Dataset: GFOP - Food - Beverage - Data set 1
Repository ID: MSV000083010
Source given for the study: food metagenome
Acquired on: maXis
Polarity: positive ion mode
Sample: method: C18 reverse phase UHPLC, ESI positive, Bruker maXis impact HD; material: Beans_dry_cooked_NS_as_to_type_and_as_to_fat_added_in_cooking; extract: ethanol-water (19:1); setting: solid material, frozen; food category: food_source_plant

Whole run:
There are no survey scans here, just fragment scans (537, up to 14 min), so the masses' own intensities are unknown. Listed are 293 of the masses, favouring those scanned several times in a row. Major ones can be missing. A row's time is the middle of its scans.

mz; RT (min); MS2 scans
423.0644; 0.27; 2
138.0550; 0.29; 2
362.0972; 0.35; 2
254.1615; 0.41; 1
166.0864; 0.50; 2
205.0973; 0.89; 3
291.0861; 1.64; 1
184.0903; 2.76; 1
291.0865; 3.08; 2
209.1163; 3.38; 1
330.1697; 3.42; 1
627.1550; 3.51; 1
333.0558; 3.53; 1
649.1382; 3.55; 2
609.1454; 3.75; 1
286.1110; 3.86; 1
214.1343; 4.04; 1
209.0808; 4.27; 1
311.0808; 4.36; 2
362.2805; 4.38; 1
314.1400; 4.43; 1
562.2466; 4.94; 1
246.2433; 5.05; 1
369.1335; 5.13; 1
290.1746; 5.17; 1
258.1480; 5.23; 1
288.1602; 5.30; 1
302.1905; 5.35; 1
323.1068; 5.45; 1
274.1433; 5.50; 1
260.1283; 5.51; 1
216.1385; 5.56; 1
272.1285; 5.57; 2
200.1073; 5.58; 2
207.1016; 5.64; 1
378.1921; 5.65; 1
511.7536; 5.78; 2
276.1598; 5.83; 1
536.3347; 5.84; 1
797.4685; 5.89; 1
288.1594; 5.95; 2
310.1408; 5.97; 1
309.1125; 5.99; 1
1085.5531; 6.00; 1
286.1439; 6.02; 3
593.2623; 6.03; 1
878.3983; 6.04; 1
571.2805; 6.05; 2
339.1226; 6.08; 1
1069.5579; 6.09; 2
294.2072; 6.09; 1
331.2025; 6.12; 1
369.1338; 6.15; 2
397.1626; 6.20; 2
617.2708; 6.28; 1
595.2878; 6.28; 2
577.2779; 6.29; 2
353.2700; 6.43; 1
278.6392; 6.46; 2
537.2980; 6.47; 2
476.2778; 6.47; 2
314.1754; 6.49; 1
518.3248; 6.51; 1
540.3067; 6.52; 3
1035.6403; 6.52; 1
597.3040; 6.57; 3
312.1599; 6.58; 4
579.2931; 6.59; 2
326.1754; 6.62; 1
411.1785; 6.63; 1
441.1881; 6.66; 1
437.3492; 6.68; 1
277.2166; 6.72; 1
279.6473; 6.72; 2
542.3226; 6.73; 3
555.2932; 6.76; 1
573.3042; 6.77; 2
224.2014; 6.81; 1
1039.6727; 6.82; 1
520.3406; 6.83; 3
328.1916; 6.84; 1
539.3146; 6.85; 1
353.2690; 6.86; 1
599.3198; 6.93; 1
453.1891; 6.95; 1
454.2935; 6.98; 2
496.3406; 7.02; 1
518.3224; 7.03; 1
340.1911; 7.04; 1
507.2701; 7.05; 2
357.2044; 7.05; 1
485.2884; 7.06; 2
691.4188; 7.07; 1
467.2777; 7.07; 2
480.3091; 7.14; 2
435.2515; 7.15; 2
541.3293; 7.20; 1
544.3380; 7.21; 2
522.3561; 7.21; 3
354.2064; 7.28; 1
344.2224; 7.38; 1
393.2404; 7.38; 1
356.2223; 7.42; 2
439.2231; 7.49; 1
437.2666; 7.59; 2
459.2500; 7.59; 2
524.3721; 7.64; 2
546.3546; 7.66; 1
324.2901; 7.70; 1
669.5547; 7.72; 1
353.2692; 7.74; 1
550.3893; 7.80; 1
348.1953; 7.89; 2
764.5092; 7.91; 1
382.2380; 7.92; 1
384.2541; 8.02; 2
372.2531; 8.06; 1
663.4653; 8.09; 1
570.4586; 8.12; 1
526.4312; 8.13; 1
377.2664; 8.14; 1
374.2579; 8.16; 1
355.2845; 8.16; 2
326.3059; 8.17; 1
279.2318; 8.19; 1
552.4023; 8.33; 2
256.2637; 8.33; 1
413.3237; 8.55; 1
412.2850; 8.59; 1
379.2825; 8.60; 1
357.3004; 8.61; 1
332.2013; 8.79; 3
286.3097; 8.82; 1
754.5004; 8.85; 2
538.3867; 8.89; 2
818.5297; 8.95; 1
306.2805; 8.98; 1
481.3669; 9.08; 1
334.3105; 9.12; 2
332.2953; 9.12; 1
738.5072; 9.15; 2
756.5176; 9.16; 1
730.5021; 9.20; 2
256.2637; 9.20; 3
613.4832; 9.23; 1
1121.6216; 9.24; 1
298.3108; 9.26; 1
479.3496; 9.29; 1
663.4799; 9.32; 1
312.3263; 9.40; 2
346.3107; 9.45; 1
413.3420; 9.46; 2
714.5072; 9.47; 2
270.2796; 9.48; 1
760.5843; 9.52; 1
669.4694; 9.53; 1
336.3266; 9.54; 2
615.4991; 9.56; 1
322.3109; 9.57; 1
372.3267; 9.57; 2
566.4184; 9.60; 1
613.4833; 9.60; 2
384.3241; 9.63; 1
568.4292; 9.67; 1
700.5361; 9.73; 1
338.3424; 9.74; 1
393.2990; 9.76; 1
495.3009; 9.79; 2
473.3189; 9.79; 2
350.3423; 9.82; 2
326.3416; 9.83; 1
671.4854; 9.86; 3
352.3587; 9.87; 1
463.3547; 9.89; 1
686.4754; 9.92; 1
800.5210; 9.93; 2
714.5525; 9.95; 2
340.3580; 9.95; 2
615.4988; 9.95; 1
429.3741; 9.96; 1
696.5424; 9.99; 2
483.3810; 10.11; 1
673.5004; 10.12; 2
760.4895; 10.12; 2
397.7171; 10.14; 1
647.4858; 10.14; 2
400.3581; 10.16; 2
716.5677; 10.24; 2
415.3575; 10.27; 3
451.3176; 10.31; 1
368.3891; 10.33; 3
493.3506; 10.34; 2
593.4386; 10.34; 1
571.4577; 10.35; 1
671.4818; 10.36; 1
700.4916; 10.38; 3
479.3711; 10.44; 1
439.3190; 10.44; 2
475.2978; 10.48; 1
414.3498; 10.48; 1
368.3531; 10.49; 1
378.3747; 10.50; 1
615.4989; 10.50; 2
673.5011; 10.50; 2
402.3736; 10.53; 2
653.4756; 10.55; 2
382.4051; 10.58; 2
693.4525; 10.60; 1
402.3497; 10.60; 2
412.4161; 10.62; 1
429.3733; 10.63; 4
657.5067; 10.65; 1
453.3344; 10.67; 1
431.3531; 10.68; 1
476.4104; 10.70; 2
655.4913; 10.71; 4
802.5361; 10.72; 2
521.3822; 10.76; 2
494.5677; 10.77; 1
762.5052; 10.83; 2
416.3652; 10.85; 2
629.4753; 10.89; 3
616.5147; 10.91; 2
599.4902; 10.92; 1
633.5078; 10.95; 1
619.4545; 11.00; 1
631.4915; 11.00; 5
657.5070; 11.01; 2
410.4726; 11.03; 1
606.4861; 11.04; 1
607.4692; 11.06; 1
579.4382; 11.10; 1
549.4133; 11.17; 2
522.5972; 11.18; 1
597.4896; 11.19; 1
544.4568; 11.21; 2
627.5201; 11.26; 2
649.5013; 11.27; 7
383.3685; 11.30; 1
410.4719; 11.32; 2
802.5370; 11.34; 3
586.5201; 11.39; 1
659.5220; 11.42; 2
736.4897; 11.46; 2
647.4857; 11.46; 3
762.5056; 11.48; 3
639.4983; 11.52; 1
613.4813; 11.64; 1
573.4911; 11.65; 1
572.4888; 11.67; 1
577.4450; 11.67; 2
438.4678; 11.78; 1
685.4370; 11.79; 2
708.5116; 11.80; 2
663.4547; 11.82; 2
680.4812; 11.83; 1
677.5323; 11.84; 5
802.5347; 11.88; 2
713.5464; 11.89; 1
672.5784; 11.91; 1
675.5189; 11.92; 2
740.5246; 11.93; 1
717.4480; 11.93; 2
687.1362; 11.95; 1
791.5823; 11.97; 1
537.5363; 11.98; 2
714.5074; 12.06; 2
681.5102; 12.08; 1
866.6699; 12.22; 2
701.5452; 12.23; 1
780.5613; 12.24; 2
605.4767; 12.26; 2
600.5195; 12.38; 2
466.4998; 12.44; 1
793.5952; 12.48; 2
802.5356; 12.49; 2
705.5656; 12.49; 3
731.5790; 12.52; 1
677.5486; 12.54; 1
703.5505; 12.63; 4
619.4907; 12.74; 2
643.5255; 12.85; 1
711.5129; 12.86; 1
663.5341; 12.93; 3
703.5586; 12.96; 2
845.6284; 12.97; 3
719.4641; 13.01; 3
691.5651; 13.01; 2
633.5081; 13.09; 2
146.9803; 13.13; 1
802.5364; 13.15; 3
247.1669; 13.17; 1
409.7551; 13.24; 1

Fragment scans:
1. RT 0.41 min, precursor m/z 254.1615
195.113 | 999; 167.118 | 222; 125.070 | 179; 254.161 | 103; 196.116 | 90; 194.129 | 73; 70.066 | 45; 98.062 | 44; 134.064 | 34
[M+H]+ of C11H19N5O2; a weak lead is Verpacamide A, NC(N)=NCCCC1NC(=O)C2CCCN2C1=O or something close to it. Class: Carboxylic acids and derivatives.
Peak formulas, by exact mass: 254.161: C11H20N5O2+ (precursor) | 195.113: C10H15N2O2+ | 194.129: C10H16N3O+ | 167.118: C9H15N2O+ | 70.066: C4H8N+

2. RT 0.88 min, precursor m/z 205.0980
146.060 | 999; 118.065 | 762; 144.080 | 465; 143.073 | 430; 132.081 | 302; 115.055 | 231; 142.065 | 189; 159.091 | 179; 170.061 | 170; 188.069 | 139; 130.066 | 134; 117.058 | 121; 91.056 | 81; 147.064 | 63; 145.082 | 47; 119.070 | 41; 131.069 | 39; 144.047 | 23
[M+H]+, C11H12N2O2, NC(Cc1c[nH]c2ccccc12)C(=O)O, Tryptophan [level 2]. (Organoheterocyclic compounds > Indoles and derivatives).
Peak formulas, by exact mass: 170.061: C11H8NO+ | 146.060: C9H8NO+ | 144.080: C10H10N+ | 143.073: C10H9N+• | 142.065: C10H8N+ | 132.081: C9H10N+ from *Cc1c[nH]c2ccccc12 | 130.066: C9H8N+ indolylmethyl (quinolinium) | 118.065: C8H8N+ from *c1c[nH]c2ccccc12 | 117.058: C8H7N+• | 115.055: C9H7+

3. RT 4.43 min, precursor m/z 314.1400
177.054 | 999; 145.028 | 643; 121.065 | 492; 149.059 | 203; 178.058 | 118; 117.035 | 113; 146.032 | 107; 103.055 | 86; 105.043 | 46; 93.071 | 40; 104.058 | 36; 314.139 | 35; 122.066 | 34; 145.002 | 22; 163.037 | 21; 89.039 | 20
Neutral formula C18H19NO4 ([M+H]+); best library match feruloyltyramine, SMILES c1(OC)cc(C=CC(O)=NCCc2ccc(O)cc2)ccc1O. Class: Phenols.
Peak formulas, by exact mass: 314.139: C18H20NO4+ (precursor) | 177.054: C10H9O3+ | 149.059: C9H9O2+ from *C=Cc1ccc(O)c(OC)c1 | 145.028: C9H5O2+ | 121.065: C8H9O+ from *CCc1ccc(O)cc1 | 103.055: C8H7+ | 93.071: C7H9+ | 89.039: C7H5+

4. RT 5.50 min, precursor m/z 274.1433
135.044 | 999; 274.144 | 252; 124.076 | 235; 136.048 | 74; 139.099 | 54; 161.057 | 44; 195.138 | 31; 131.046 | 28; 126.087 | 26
Likely Piperamide-C5:1, O=C(C=CCCc1ccc2c(c1)OCO2)N1CCCC1 (C16H19NO3, [M+H]+). Class: Benzodioxoles.
Peak formulas, by exact mass: 274.144: C16H20NO3+ (precursor) | 135.044: C8H7O2+ methylenedioxybenzyl or methoxybenzoyl | 124.076: C7H10NO+ from *C=CC(=O)N1CCCC1
Structure candidates for C16H19NO3 [M+H]+, most likely first: Piperamide-C5:1, O=C(C=CCCc1ccc2c(c1)OCO2)N1CCCC1 (0.71) | other (0.29)

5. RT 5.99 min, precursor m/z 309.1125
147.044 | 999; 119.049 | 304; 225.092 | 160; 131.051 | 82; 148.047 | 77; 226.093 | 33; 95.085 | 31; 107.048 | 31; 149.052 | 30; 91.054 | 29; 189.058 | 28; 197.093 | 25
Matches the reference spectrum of Bisdemethoxycurcumin. Formula C19H16O4, ion [M+H]+, structure O=C(C=Cc1ccc(O)cc1)CC(=O)C=Cc1ccc(O)cc1. (Phenylpropanoids and polyketides > Diarylheptanoids).
Peak formulas, by exact mass: 225.092: C15H13O2+ | 147.044: C9H7O2+ coumaroyl acylium | 119.049: C8H7O+ from *C=Cc1ccc(O)cc1 | 107.048: C7H7O+ | 91.054: C7H7+ benzyl/tropylium

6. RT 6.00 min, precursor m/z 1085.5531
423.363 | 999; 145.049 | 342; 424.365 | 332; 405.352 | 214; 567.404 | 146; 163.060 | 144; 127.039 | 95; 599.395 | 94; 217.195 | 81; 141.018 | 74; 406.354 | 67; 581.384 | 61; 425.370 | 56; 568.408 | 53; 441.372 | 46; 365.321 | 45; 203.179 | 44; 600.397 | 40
Likely CC1=C(O)C(=O)CC(OC2CC(C)(C)CC3C4=CCC5C6(C)CCC(OC7OC(C(=O)O)C(O)C(O)C7OC7OC(CO)C(O)C(O)C7OC7OC(CO)C(O)C(O)C7O)C(C)(CO)C6CCC5(C)C4(C)CCC23C)O1 or a close isomer (C54H84O22, [M+H]+). Class: Prenol lipids.
Peak formulas, by exact mass: 599.395: C36H55O7+ | 441.372: C30H49O2+ | 423.363: C30H47O+ | 405.352: C30H45+ | 365.321: C27H41+ | 217.195: C16H25+ | 203.179: C15H23+ | 163.060: C6H11O5+ | 145.049: C6H9O4+ | 141.018: C6H5O4+ | 127.039: C6H7O3+

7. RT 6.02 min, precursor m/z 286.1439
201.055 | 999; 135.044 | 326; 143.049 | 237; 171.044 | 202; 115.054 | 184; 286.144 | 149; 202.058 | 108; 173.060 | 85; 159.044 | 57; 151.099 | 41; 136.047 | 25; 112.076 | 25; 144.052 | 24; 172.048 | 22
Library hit: Piperine; C17H19NO3; [M+H]+; O=C(C=CC=Cc1ccc2c(c1)OCO2)N1CCCCC1. Class: Alkaloids and derivatives.
Peak formulas, by exact mass: 286.144: C17H20NO3+ (precursor) | 201.055: C12H9O3+ from *C(=O)C=CC=Cc1ccc2c(c1)OCO2 | 173.060: C11H9O2+ from *C=CC=Cc1ccc2c(c1)OCO2 | 171.044: C11H7O2+ | 159.044: C10H7O2+ | 143.049: C10H7O+ | 135.044: C8H7O2+ | 115.054: C9H7+ | 112.076: C6H10NO+ from *C(=O)N1CCCCC1

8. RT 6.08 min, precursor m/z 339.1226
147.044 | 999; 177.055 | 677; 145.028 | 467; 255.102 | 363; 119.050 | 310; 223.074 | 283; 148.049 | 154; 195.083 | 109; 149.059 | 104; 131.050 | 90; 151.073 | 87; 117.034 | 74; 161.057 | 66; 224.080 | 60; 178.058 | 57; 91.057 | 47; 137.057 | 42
Demethoxycurcumin, C20H18O5, [M+H]+, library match (level 2). SMILES Oc1ccc(C=CC(=O)CC(=O)C=Cc2ccc(O)c(OC)c2)cc1. Compound class: Phenylpropanoids and polyketides > Diarylheptanoids.
Peak formulas, by exact mass: 255.102: C16H15O3+ | 177.055: C10H9O3+ feruloyl acylium | 147.044: C9H7O2+ coumaroyl acylium | 145.028: C9H5O2+ | 131.050: C9H7O+ | 119.050: C8H7O+ from *C=Cc1ccc(O)cc1 | 117.034: C8H5O+

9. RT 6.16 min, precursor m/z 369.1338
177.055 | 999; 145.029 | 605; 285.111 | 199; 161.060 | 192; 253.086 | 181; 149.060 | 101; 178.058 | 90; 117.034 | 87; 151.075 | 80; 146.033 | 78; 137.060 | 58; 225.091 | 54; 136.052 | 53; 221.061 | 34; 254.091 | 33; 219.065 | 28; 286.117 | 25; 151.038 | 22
[M+H]+, C21H20O6, COc1cc(C=CC(=O)CC(=O)C=Cc2ccc(O)c(OC)c2)ccc1O, curcumin [level 2] The isomer COc1cc(C=CC(=O)C=C(O)C=Cc2ccc(O)c(OC)c2)ccc1O fits about as well. Belongs to Diarylheptanoids.
Peak formulas, by exact mass: 285.111: C17H17O4+ | 253.086: C16H13O3+ | 225.091: C15H13O2+ | 219.065: C12H11O4+ | 177.055: C10H9O3+ | 161.060: C10H9O2+ | 151.075: C9H11O2+ | 149.060: C9H9O2+ | 145.029: C9H5O2+ | 137.060: C8H9O2+ | 117.034: C8H5O+

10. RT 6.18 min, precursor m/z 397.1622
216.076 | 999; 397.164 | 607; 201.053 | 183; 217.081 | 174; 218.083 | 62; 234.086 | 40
Likely C=CCc1cc(OC)c(OC(C)C(O)c2ccc(O)c(OC)c2)c(OC)c1 (C21H26O6, [M+Na]+).
Peak formulas, by exact mass: 397.164: C21H26NaO6+ (precursor) | 216.076: C11H13NaO3+• | 201.053: C10H10NaO3+
Structure candidates for C21H26O6 [M+Na]+, most likely first: C=CCc1cc(OC)c(OC(C)C(O)c2ccc(O)c(OC)c2)c(OC)c1 (0.78) | other (0.22)

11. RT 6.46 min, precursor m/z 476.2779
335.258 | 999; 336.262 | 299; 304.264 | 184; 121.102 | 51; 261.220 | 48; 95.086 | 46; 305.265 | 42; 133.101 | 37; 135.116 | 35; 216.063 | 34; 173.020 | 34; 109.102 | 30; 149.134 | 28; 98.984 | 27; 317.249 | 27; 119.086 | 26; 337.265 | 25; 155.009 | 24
[M+H]+ of LPE 18:3, C23H42NO7P (rule-based lipid annotation).
Peak formulas, by exact mass: 335.258: C21H35O3+ | 304.264: C20H34NO+ | 121.102: C9H13+ | 95.086: C7H11+

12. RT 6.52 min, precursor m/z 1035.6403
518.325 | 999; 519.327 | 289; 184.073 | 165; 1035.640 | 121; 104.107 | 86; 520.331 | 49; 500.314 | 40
A weak lead: LPC 18:3, C26H48NO7P, [2M+H]+. Another ion of the same compound would help confirm this.
Peak formulas, by exact mass: 1035.640: C52H97N2O14P2+ (precursor) | 518.325: C26H49NO7P+ | 184.073: C5H15NO4P+ | 104.107: C5H14NO+

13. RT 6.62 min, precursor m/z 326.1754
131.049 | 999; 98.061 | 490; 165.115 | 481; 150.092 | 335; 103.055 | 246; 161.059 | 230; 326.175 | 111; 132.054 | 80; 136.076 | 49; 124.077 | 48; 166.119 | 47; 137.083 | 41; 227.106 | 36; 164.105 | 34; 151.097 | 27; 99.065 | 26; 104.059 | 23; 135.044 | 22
Likely O=C(C=CC=CCCC=Cc1ccc2c(c1)OCO2)N1CCCC1 (C20H23NO3, [M+H]+). Class: Benzodioxoles.
Peak formulas, by exact mass: 326.175: C20H24NO3+ (precursor) | 165.115: C10H15NO+• | 161.059: C10H9O2+ from *CC=Cc1ccc2c(c1)OCO2 | 150.092: C9H12NO+ from *C=CC=CC(=O)N1CCCC1 | 136.076: C8H10NO+ | 131.049: C9H7O+ | 103.055: C8H7+ | 98.061: C5H8NO+ from *C(=O)N1CCCC1
Structure candidates for C20H23NO3 [M+H]+, most likely first: O=C(C=CC=CCCC=Cc1ccc2c(c1)OCO2)N1CCCC1 (0.70) | other (0.30)

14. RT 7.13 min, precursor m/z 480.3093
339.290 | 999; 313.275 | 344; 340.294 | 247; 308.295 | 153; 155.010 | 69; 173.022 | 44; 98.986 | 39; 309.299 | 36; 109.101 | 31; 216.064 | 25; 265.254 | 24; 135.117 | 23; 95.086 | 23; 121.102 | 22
Fragments are those of a lysophosphatidylethanolamine. Mass fits LPE 18:1, C23H46NO7P, as [M+H]+.
Peak formulas, by exact mass: 339.290: C21H39O3+ | 313.275: C19H37O3+ | 308.295: C20H38NO+ | 173.022: C3H10O6P+ | 155.010: C3H8O5P+

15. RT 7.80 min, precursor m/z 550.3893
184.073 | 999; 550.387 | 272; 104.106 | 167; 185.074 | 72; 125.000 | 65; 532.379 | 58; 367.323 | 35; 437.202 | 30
LPC 20:1, C28H56NO7P, [M+H]+; lysophosphatidylcholine by its class-specific fragments. The chain is known only by its carbons and double bonds.
Peak formulas, by exact mass: 550.387: C28H57NO7P+ (precursor) | 184.073: C5H15NO4P+ | 125.000: C2H6O4P+ | 104.106: C5H14NO+

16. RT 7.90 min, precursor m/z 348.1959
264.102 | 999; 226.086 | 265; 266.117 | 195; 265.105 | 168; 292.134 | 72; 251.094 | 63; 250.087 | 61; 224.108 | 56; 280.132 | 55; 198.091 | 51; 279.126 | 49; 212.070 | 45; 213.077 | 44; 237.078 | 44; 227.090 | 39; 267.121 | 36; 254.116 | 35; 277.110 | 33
Level 2: Mahanine | C23H25NO2 | [M+H]+ | CC(C)=CCCC1(C)C=Cc2c(c(C)cc3c2[nH]c2cc(O)ccc23)O1 Could also be Pyrafoline D (CC(C)=CCCC1(C)C=Cc2c(ccc3c2[nH]c2cc(O)c(C)cc23)O1). Class: Indoles and derivatives.
Peak formulas, by exact mass: 292.134: C19H18NO2+ | 266.117: C17H16NO2+ | 264.102: C17H14NO2+ | 250.087: C16H12NO2+ | 226.086: C14H12NO2+ | 212.070: C13H10NO2+ | 198.091: C13H12NO+

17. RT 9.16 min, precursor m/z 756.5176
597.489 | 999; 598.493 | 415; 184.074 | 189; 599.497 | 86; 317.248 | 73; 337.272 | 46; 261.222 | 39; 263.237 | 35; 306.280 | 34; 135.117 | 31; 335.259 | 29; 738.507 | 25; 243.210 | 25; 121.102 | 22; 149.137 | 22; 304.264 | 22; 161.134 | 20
A weak lead: PE 36:4;O, C41H74NO9P, [M+H]+.
Peak formulas, by exact mass: 597.489: C39H65O4+ | 317.248: C21H33O2+ | 184.074: C5H15NO4P+

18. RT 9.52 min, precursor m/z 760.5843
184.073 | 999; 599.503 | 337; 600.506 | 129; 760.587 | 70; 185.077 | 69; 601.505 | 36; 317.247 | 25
PC 34:1, C42H82NO8P, [M+H]+; phosphatidylcholine by its class-specific fragments.
Peak formulas, by exact mass: 760.587: C42H83NO8P+ (precursor) | 599.503: C39H67O4+ | 184.073: C5H15NO4P+

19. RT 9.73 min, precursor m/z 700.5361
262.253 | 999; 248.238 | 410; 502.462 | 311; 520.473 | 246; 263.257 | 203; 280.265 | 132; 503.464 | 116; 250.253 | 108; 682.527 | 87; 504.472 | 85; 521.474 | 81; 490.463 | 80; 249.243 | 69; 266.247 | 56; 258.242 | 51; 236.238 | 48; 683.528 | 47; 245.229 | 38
Lipid HexCer 33:2;O3 (C39H73NO9, [M+H]+); chains and positions are not fixed.
Peak formulas, by exact mass: 682.527: C39H72NO8+ | 520.473: C33H62NO3+ | 502.462: C33H60NO2+ | 490.463: C32H60NO2+ | 280.265: C18H34NO+ | 266.247: C17H32NO+ | 262.253: C18H32N+ | 250.253: C17H32N+ | 248.238: C17H30N+ | 236.238: C16H30N+

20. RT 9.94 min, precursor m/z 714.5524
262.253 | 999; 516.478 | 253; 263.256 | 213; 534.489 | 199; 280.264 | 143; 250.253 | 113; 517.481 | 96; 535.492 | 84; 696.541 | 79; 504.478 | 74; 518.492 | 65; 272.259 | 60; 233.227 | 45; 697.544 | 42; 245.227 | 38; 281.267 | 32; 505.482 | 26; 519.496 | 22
A weak lead: HexCer 34:2;O3, C40H75NO9, [M+H]+.
Peak formulas, by exact mass: 696.541: C40H74NO8+ | 534.489: C34H64NO3+ | 518.492: C34H64NO2+ | 516.478: C34H62NO2+ | 504.478: C33H62NO2+ | 280.264: C18H34NO+ | 272.259: C16H34NO2+ | 262.253: C18H32N+ | 250.253: C17H32N+ | 233.227: C17H29+

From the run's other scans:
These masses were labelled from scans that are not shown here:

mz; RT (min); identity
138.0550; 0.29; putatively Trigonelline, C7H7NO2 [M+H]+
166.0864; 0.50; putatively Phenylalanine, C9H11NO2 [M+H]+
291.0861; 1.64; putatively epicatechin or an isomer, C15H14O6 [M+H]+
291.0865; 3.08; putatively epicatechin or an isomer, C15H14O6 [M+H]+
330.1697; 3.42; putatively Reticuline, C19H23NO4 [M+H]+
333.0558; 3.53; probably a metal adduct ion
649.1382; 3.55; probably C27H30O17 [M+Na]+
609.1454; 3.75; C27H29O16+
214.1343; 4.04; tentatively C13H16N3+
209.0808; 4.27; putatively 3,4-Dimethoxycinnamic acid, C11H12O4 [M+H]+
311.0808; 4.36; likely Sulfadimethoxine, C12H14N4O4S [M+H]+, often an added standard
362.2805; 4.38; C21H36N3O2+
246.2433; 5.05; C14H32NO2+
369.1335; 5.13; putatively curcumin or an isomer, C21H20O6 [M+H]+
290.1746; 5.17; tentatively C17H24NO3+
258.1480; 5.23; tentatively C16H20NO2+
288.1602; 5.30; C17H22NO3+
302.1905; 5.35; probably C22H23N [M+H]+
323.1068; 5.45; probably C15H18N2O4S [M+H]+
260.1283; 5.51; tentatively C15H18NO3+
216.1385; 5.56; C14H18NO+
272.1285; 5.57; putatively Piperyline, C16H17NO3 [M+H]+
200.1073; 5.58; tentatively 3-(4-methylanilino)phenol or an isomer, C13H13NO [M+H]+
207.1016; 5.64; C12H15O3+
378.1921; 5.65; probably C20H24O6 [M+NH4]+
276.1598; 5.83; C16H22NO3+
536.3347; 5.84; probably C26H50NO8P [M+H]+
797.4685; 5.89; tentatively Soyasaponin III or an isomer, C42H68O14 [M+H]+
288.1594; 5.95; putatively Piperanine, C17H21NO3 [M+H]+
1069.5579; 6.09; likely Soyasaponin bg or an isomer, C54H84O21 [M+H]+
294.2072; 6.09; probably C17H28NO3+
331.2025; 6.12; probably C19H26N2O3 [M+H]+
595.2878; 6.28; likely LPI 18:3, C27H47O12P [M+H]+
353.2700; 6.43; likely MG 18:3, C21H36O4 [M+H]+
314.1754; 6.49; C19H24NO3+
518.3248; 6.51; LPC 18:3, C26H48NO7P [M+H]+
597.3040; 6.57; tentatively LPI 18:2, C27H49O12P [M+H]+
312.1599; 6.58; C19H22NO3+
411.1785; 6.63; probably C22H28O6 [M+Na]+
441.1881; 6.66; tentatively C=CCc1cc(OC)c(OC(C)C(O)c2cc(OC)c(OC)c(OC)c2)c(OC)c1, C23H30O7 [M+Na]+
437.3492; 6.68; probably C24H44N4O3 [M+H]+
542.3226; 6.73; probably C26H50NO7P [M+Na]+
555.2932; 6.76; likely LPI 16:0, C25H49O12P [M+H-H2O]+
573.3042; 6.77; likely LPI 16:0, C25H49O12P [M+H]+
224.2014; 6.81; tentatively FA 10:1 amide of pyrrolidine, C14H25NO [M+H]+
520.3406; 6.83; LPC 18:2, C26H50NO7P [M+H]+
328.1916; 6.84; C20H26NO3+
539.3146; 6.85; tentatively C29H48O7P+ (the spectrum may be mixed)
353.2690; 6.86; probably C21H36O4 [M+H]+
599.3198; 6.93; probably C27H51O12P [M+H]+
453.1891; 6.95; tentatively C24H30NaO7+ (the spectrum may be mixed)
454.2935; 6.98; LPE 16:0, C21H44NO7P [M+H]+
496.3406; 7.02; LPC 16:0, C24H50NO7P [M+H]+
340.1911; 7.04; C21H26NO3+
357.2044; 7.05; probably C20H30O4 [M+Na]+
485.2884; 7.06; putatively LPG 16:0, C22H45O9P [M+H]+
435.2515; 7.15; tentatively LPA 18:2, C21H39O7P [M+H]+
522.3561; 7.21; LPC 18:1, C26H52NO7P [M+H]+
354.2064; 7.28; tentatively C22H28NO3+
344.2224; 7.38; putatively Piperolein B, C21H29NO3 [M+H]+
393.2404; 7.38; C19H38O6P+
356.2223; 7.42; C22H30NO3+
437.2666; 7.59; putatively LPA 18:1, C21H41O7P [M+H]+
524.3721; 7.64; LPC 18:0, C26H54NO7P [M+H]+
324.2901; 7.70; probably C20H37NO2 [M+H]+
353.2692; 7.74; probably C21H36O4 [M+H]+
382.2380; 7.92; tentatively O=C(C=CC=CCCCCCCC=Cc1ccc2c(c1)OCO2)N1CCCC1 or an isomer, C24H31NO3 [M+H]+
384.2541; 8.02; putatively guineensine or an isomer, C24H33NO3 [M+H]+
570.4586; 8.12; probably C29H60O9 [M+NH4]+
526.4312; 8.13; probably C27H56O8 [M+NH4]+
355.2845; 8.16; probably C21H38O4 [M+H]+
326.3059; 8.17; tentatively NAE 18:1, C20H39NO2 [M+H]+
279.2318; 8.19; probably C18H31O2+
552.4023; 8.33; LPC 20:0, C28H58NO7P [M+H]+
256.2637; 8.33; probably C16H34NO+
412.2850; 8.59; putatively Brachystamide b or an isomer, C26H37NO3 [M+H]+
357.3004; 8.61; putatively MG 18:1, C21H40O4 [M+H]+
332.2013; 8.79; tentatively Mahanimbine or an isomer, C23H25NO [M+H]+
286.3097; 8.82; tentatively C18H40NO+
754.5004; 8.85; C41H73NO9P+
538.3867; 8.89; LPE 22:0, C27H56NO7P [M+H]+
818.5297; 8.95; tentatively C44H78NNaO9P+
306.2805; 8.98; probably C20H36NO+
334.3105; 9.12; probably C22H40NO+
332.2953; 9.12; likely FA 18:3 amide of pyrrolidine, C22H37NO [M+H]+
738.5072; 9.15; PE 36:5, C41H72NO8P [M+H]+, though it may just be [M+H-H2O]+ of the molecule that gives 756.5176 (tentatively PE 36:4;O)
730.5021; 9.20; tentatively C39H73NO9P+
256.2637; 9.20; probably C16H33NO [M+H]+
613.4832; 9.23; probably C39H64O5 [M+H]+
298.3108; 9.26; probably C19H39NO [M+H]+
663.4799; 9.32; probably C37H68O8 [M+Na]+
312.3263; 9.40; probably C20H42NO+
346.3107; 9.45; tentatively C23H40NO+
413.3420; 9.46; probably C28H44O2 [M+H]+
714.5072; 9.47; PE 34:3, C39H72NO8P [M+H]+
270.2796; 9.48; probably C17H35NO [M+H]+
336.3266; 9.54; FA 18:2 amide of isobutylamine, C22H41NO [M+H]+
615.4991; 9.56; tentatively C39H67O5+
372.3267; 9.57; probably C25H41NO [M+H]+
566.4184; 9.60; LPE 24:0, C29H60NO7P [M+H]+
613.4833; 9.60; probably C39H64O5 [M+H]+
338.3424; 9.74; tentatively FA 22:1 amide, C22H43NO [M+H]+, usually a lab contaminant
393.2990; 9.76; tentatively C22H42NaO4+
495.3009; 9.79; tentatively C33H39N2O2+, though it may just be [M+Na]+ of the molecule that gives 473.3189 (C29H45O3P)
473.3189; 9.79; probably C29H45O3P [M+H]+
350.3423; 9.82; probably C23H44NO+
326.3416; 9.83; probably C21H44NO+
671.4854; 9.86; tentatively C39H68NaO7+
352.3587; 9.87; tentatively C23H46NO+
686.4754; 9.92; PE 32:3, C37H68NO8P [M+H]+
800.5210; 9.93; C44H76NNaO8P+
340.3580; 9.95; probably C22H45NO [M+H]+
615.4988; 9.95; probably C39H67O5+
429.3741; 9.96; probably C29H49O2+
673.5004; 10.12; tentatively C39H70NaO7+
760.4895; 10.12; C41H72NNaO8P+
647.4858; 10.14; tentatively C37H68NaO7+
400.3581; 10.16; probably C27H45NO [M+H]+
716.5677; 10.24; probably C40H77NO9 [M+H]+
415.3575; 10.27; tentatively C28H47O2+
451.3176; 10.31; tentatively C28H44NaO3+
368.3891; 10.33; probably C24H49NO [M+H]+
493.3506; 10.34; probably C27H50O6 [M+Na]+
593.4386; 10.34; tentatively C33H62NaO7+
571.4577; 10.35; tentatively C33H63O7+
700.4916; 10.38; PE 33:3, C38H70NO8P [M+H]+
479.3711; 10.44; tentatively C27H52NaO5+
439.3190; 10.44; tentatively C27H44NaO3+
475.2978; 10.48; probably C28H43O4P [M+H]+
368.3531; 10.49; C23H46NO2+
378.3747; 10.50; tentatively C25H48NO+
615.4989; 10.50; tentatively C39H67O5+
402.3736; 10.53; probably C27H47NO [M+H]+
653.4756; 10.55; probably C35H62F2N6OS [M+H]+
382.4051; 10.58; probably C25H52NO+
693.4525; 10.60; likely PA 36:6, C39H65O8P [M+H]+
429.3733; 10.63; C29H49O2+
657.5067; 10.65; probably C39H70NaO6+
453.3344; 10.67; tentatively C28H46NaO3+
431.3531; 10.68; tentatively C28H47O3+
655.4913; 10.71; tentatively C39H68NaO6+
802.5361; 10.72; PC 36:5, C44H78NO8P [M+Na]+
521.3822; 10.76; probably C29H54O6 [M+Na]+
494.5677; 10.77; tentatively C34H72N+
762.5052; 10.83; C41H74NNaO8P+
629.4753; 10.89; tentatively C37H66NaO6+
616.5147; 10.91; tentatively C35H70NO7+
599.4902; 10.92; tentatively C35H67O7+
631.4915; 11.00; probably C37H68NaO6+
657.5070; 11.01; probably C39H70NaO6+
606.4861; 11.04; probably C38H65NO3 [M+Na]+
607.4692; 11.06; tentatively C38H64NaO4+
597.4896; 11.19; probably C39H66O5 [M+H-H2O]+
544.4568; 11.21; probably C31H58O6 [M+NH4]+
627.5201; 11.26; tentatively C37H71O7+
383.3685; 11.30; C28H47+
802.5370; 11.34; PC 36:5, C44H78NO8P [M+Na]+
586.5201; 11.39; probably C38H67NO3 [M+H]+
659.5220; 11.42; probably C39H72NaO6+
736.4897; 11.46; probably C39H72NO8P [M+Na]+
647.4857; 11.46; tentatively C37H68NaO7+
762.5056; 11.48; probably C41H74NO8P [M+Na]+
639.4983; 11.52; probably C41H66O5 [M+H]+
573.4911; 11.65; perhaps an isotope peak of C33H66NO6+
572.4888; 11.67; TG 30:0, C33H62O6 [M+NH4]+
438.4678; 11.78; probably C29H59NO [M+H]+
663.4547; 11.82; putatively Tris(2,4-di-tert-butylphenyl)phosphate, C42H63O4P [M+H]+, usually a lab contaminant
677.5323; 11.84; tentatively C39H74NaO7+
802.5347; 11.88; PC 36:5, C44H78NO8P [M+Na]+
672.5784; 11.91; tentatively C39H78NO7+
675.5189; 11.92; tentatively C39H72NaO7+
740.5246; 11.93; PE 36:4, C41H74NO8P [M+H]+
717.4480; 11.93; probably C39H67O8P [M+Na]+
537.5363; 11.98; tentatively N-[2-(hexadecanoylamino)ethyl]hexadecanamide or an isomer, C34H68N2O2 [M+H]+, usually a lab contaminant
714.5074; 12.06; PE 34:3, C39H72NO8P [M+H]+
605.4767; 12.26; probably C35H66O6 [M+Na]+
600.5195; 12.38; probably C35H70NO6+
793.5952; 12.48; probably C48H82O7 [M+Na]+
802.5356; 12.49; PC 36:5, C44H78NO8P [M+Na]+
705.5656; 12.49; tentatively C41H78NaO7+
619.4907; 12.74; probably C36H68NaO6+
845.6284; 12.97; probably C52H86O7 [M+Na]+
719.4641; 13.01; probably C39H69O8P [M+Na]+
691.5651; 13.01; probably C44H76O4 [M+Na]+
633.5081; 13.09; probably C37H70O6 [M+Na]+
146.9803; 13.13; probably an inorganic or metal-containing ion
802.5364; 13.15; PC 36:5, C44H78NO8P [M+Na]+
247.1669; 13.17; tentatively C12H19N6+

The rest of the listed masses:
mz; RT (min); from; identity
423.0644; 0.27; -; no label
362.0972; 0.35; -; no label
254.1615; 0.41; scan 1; tentatively Verpacamide A or an isomer, C11H19N5O2 [M+H]+
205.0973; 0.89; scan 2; putatively Tryptophan, C11H12N2O2 [M+H]+
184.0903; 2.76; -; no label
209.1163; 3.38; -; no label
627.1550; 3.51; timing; probably [M+H]+ of the molecule that gives 649.1382 (C27H30O17)
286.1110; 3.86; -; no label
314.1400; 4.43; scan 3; putatively feruloyltyramine, C18H19NO4 [M+H]+
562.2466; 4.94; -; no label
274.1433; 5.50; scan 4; likely Piperamide-C5:1, C16H19NO3 [M+H]+
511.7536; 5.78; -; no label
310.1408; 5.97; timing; probably [M+Na]+ of the molecule that gives 288.1594 (putatively Piperanine)
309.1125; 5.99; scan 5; putatively Bisdemethoxycurcumin, C19H16O4 [M+H]+
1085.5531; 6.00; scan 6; likely CC1=C(O)C(=O)CC(OC2CC(C)(C)CC3C4=CCC5C6(C)CCC(OC7OC(C(=O)O)C(O)C(O)C7OC7OC(CO)C(O)C(O)C7OC7OC(CO)C(O)C(O)C7O)C(C)(CO)C6CCC5(C)C4(C)CCC23C)O1 or an isomer, C54H84O22 [M+H]+
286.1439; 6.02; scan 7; putatively Piperine, C17H19NO3 [M+H]+
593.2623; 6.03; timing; probably [2M+Na]+ of the molecule that gives 286.1439 (putatively Piperine)
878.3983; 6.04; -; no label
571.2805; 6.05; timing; probably [2M+H]+ of the molecule that gives 286.1439 (putatively Piperine)
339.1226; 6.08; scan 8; putatively Demethoxycurcumin, C20H18O5 [M+H]+
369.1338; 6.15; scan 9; putatively curcumin or an isomer, C21H20O6 [M+H]+
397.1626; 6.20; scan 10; likely C=CCc1cc(OC)c(OC(C)C(O)c2ccc(O)c(OC)c2)c(OC)c1, C21H26O6 [M+Na]+
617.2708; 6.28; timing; probably [M+Na]+ of the molecule that gives 595.2878 (likely LPI 18:3)
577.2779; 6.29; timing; probably [M+H-H2O]+ of the molecule that gives 595.2878 (likely LPI 18:3)
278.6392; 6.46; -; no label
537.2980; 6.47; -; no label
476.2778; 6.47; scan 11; LPE 18:3, C23H42NO7P [M+H]+
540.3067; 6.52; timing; probably [M+Na]+ of the molecule that gives 518.3248 (LPC 18:3)
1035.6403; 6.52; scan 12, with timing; probably [2M+H]+ of the molecule that gives 518.3248 (LPC 18:3)
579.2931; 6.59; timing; probably [M+H-H2O]+ of the molecule that gives 597.3040 (tentatively LPI 18:2)
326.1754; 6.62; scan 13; likely O=C(C=CC=CCCC=Cc1ccc2c(c1)OCO2)N1CCCC1, C20H23NO3 [M+H]+
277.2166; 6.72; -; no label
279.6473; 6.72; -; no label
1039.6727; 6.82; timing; probably [2M+H]+ of the molecule that gives 520.3406 (LPC 18:2)
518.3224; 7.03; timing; probably [M+Na]+ of the molecule that gives 496.3406 (LPC 16:0)
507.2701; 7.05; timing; probably [M+Na]+ of the molecule that gives 485.2884 (putatively LPG 16:0)
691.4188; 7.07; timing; probably [2M+Na]+ of the molecule that gives 357.2044 (C20H30O4)
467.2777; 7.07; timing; probably [M+H-H2O]+ of the molecule that gives 485.2884 (putatively LPG 16:0)
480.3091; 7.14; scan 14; LPE 18:1, C23H46NO7P [M+H]+
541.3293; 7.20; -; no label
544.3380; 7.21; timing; probably [M+Na]+ of the molecule that gives 522.3561 (LPC 18:1)
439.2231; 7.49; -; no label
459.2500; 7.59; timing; probably [M+Na]+ of the molecule that gives 437.2666 (putatively LPA 18:1)
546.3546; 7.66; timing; probably [M+Na]+ of the molecule that gives 524.3721 (LPC 18:0)
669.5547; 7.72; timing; probably [2M+Na]+ of the molecule that gives 324.2901 (C20H37NO2)
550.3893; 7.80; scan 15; LPC 20:1, C28H56NO7P [M+H]+
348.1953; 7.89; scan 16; putatively Mahanine or an isomer, C23H25NO2 [M+H]+
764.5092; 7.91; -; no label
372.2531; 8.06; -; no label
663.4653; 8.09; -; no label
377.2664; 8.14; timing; probably [M+Na]+ of the molecule that gives 355.2845 (C21H38O4)
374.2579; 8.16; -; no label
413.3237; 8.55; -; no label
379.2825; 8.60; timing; probably [M+Na]+ of the molecule that gives 357.3004 (putatively MG 18:1)
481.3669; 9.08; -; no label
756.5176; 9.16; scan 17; tentatively PE 36:4;O, C41H74NO9P [M+H]+
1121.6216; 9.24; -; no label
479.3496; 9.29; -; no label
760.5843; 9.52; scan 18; PC 34:1, C42H82NO8P [M+H]+
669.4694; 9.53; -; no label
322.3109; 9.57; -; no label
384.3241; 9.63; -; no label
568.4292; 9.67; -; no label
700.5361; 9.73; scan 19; HexCer 33:2;O3, C39H73NO9 [M+H]+
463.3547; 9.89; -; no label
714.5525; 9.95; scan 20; tentatively HexCer 34:2;O3, C40H75NO9 [M+H]+
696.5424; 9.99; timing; probably [M+H-H2O]+ of the molecule that gives 714.5525 (tentatively HexCer 34:2;O3)
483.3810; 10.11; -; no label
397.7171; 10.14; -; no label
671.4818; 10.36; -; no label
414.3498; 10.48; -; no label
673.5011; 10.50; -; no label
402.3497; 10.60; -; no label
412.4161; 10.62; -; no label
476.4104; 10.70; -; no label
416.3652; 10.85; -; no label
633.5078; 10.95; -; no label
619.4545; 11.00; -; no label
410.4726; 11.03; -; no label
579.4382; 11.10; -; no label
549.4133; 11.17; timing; probably [M+Na]+ of the molecule that gives 544.4568 (C31H58O6)
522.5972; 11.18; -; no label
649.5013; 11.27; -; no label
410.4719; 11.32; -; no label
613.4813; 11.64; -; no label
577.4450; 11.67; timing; probably [M+Na]+ of the molecule that gives 572.4888 (TG 30:0)
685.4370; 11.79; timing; probably [M+Na]+ of the molecule that gives 663.4547 (putatively Tris(2,4-di-tert-butylphenyl)phosphate), usually a lab contaminant
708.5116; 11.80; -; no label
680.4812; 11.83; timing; probably [M+NH4]+ of the molecule that gives 663.4547 (putatively Tris(2,4-di-tert-butylphenyl)phosphate), usually a lab contaminant
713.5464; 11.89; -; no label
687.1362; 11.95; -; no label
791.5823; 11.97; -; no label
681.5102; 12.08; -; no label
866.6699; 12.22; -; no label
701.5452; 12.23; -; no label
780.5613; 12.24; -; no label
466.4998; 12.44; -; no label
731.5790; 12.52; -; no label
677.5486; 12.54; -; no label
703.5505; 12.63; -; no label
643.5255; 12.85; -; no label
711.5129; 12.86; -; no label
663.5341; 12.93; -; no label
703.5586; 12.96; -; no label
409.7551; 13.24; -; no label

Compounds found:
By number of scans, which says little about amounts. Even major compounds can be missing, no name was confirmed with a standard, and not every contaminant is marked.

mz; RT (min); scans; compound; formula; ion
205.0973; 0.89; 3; putatively Tryptophan; C11H12N2O2; [M+H]+
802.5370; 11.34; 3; PC 36:5; C44H78NO8P; [M+Na]+
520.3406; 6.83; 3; LPC 18:2; C26H50NO7P; [M+H]+
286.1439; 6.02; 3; putatively Piperine; C17H19NO3; [M+H]+
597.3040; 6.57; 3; tentatively LPI 18:2; C27H49O12P; [M+H]+
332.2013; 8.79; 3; tentatively Mahanimbine or an isomer; C23H25NO; [M+H]+
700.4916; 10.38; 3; PE 33:3; C38H70NO8P; [M+H]+
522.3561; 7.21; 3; LPC 18:1; C26H52NO7P; [M+H]+
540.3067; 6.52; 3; LPC 18:3; C26H48NO7P; probably [M+Na]+
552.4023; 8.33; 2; LPC 20:0; C28H58NO7P; [M+H]+
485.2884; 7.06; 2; putatively LPG 16:0; C22H45O9P; [M+H]+
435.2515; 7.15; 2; tentatively LPA 18:2; C21H39O7P; [M+H]+
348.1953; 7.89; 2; putatively Mahanine or an isomer; C23H25NO2; [M+H]+
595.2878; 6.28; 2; likely LPI 18:3; C27H47O12P; [M+H]+
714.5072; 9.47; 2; PE 34:3; C39H72NO8P; [M+H]+
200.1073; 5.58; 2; tentatively 3-(4-methylanilino)phenol or an isomer; C13H13NO; [M+H]+
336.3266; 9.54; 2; FA 18:2 amide of isobutylamine; C22H41NO; [M+H]+
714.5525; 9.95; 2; tentatively HexCer 34:2;O3; C40H75NO9; [M+H]+
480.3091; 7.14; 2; LPE 18:1; C23H46NO7P; [M+H]+
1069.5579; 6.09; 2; likely Soyasaponin bg or an isomer; C54H84O21; [M+H]+
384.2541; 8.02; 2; putatively guineensine or an isomer; C24H33NO3; [M+H]+
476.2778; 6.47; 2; LPE 18:3; C23H42NO7P; [M+H]+
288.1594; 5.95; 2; putatively Piperanine; C17H21NO3; [M+H]+
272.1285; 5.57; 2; putatively Piperyline; C16H17NO3; [M+H]+
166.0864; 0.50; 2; putatively Phenylalanine; C9H11NO2; [M+H]+
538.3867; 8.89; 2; LPE 22:0; C27H56NO7P; [M+H]+
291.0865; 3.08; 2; putatively epicatechin or an isomer; C15H14O6; [M+H]+
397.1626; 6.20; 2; likely C=CCc1cc(OC)c(OC(C)C(O)c2ccc(O)c(OC)c2)c(OC)c1; C21H26O6; [M+Na]+
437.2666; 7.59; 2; putatively LPA 18:1; C21H41O7P; [M+H]+
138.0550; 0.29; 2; putatively Trigonelline; C7H7NO2; [M+H]+
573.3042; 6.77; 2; likely LPI 16:0; C25H49O12P; [M+H]+
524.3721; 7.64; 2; LPC 18:0; C26H54NO7P; [M+H]+
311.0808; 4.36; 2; likely Sulfadimethoxine, often an added standard; C12H14N4O4S; [M+H]+
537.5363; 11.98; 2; tentatively N-[2-(hexadecanoylamino)ethyl]hexadecanamide or an isomer, usually a lab contaminant; C34H68N2O2; [M+H]+
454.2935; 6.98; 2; LPE 16:0; C21H44NO7P; [M+H]+
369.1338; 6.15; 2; putatively curcumin or an isomer; C21H20O6; [M+H]+
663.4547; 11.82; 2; putatively Tris(2,4-di-tert-butylphenyl)phosphate, usually a lab contaminant; C42H63O4P; [M+H]+
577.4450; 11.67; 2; TG 30:0; C33H62O6; probably [M+Na]+
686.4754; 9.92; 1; PE 32:3; C37H68NO8P; [M+H]+
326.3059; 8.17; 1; tentatively NAE 18:1; C20H39NO2; [M+H]+
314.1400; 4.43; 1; putatively feruloyltyramine; C18H19NO4; [M+H]+
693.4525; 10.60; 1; likely PA 36:6; C39H65O8P; [M+H]+
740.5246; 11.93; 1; PE 36:4; C41H74NO8P; [M+H]+
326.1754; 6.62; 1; likely O=C(C=CC=CCCC=Cc1ccc2c(c1)OCO2)N1CCCC1; C20H23NO3; [M+H]+
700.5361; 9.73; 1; HexCer 33:2;O3; C39H73NO9; [M+H]+
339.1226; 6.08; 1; putatively Demethoxycurcumin; C20H18O5; [M+H]+
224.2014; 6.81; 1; tentatively FA 10:1 amide of pyrrolidine; C14H25NO; [M+H]+
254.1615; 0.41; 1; tentatively Verpacamide A or an isomer; C11H19N5O2; [M+H]+
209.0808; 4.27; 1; putatively 3,4-Dimethoxycinnamic acid; C11H12O4; [M+H]+
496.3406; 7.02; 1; LPC 16:0; C24H50NO7P; [M+H]+
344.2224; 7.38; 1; putatively Piperolein B; C21H29NO3; [M+H]+
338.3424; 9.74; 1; tentatively FA 22:1 amide, usually a lab contaminant; C22H43NO; [M+H]+
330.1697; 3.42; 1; putatively Reticuline; C19H23NO4; [M+H]+
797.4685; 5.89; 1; tentatively Soyasaponin III or an isomer; C42H68O14; [M+H]+
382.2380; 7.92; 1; tentatively O=C(C=CC=CCCCCCCC=Cc1ccc2c(c1)OCO2)N1CCCC1 or an isomer; C24H31NO3; [M+H]+
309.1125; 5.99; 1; putatively Bisdemethoxycurcumin; C19H16O4; [M+H]+
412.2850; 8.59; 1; putatively Brachystamide b or an isomer; C26H37NO3; [M+H]+
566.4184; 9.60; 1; LPE 24:0; C29H60NO7P; [M+H]+
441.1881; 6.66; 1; tentatively C=CCc1cc(OC)c(OC(C)C(O)c2cc(OC)c(OC)c(OC)c2)c(OC)c1; C23H30O7; [M+Na]+
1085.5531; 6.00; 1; likely CC1=C(O)C(=O)CC(OC2CC(C)(C)CC3C4=CCC5C6(C)CCC(OC7OC(C(=O)O)C(O)C(O)C7OC7OC(CO)C(O)C(O)C7OC7OC(CO)C(O)C(O)C7O)C(C)(CO)C6CCC5(C)C4(C)CCC23C)O1 or an isomer; C54H84O22; [M+H]+
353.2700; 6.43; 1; likely MG 18:3; C21H36O4; [M+H]+
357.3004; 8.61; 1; putatively MG 18:1; C21H40O4; [M+H]+
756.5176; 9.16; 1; tentatively PE 36:4;O; C41H74NO9P; [M+H]+
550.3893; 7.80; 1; LPC 20:1; C28H56NO7P; [M+H]+
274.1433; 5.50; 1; likely Piperamide-C5:1; C16H19NO3; [M+H]+
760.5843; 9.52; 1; PC 34:1; C42H82NO8P; [M+H]+
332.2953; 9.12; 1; likely FA 18:3 amide of pyrrolidine; C22H37NO; [M+H]+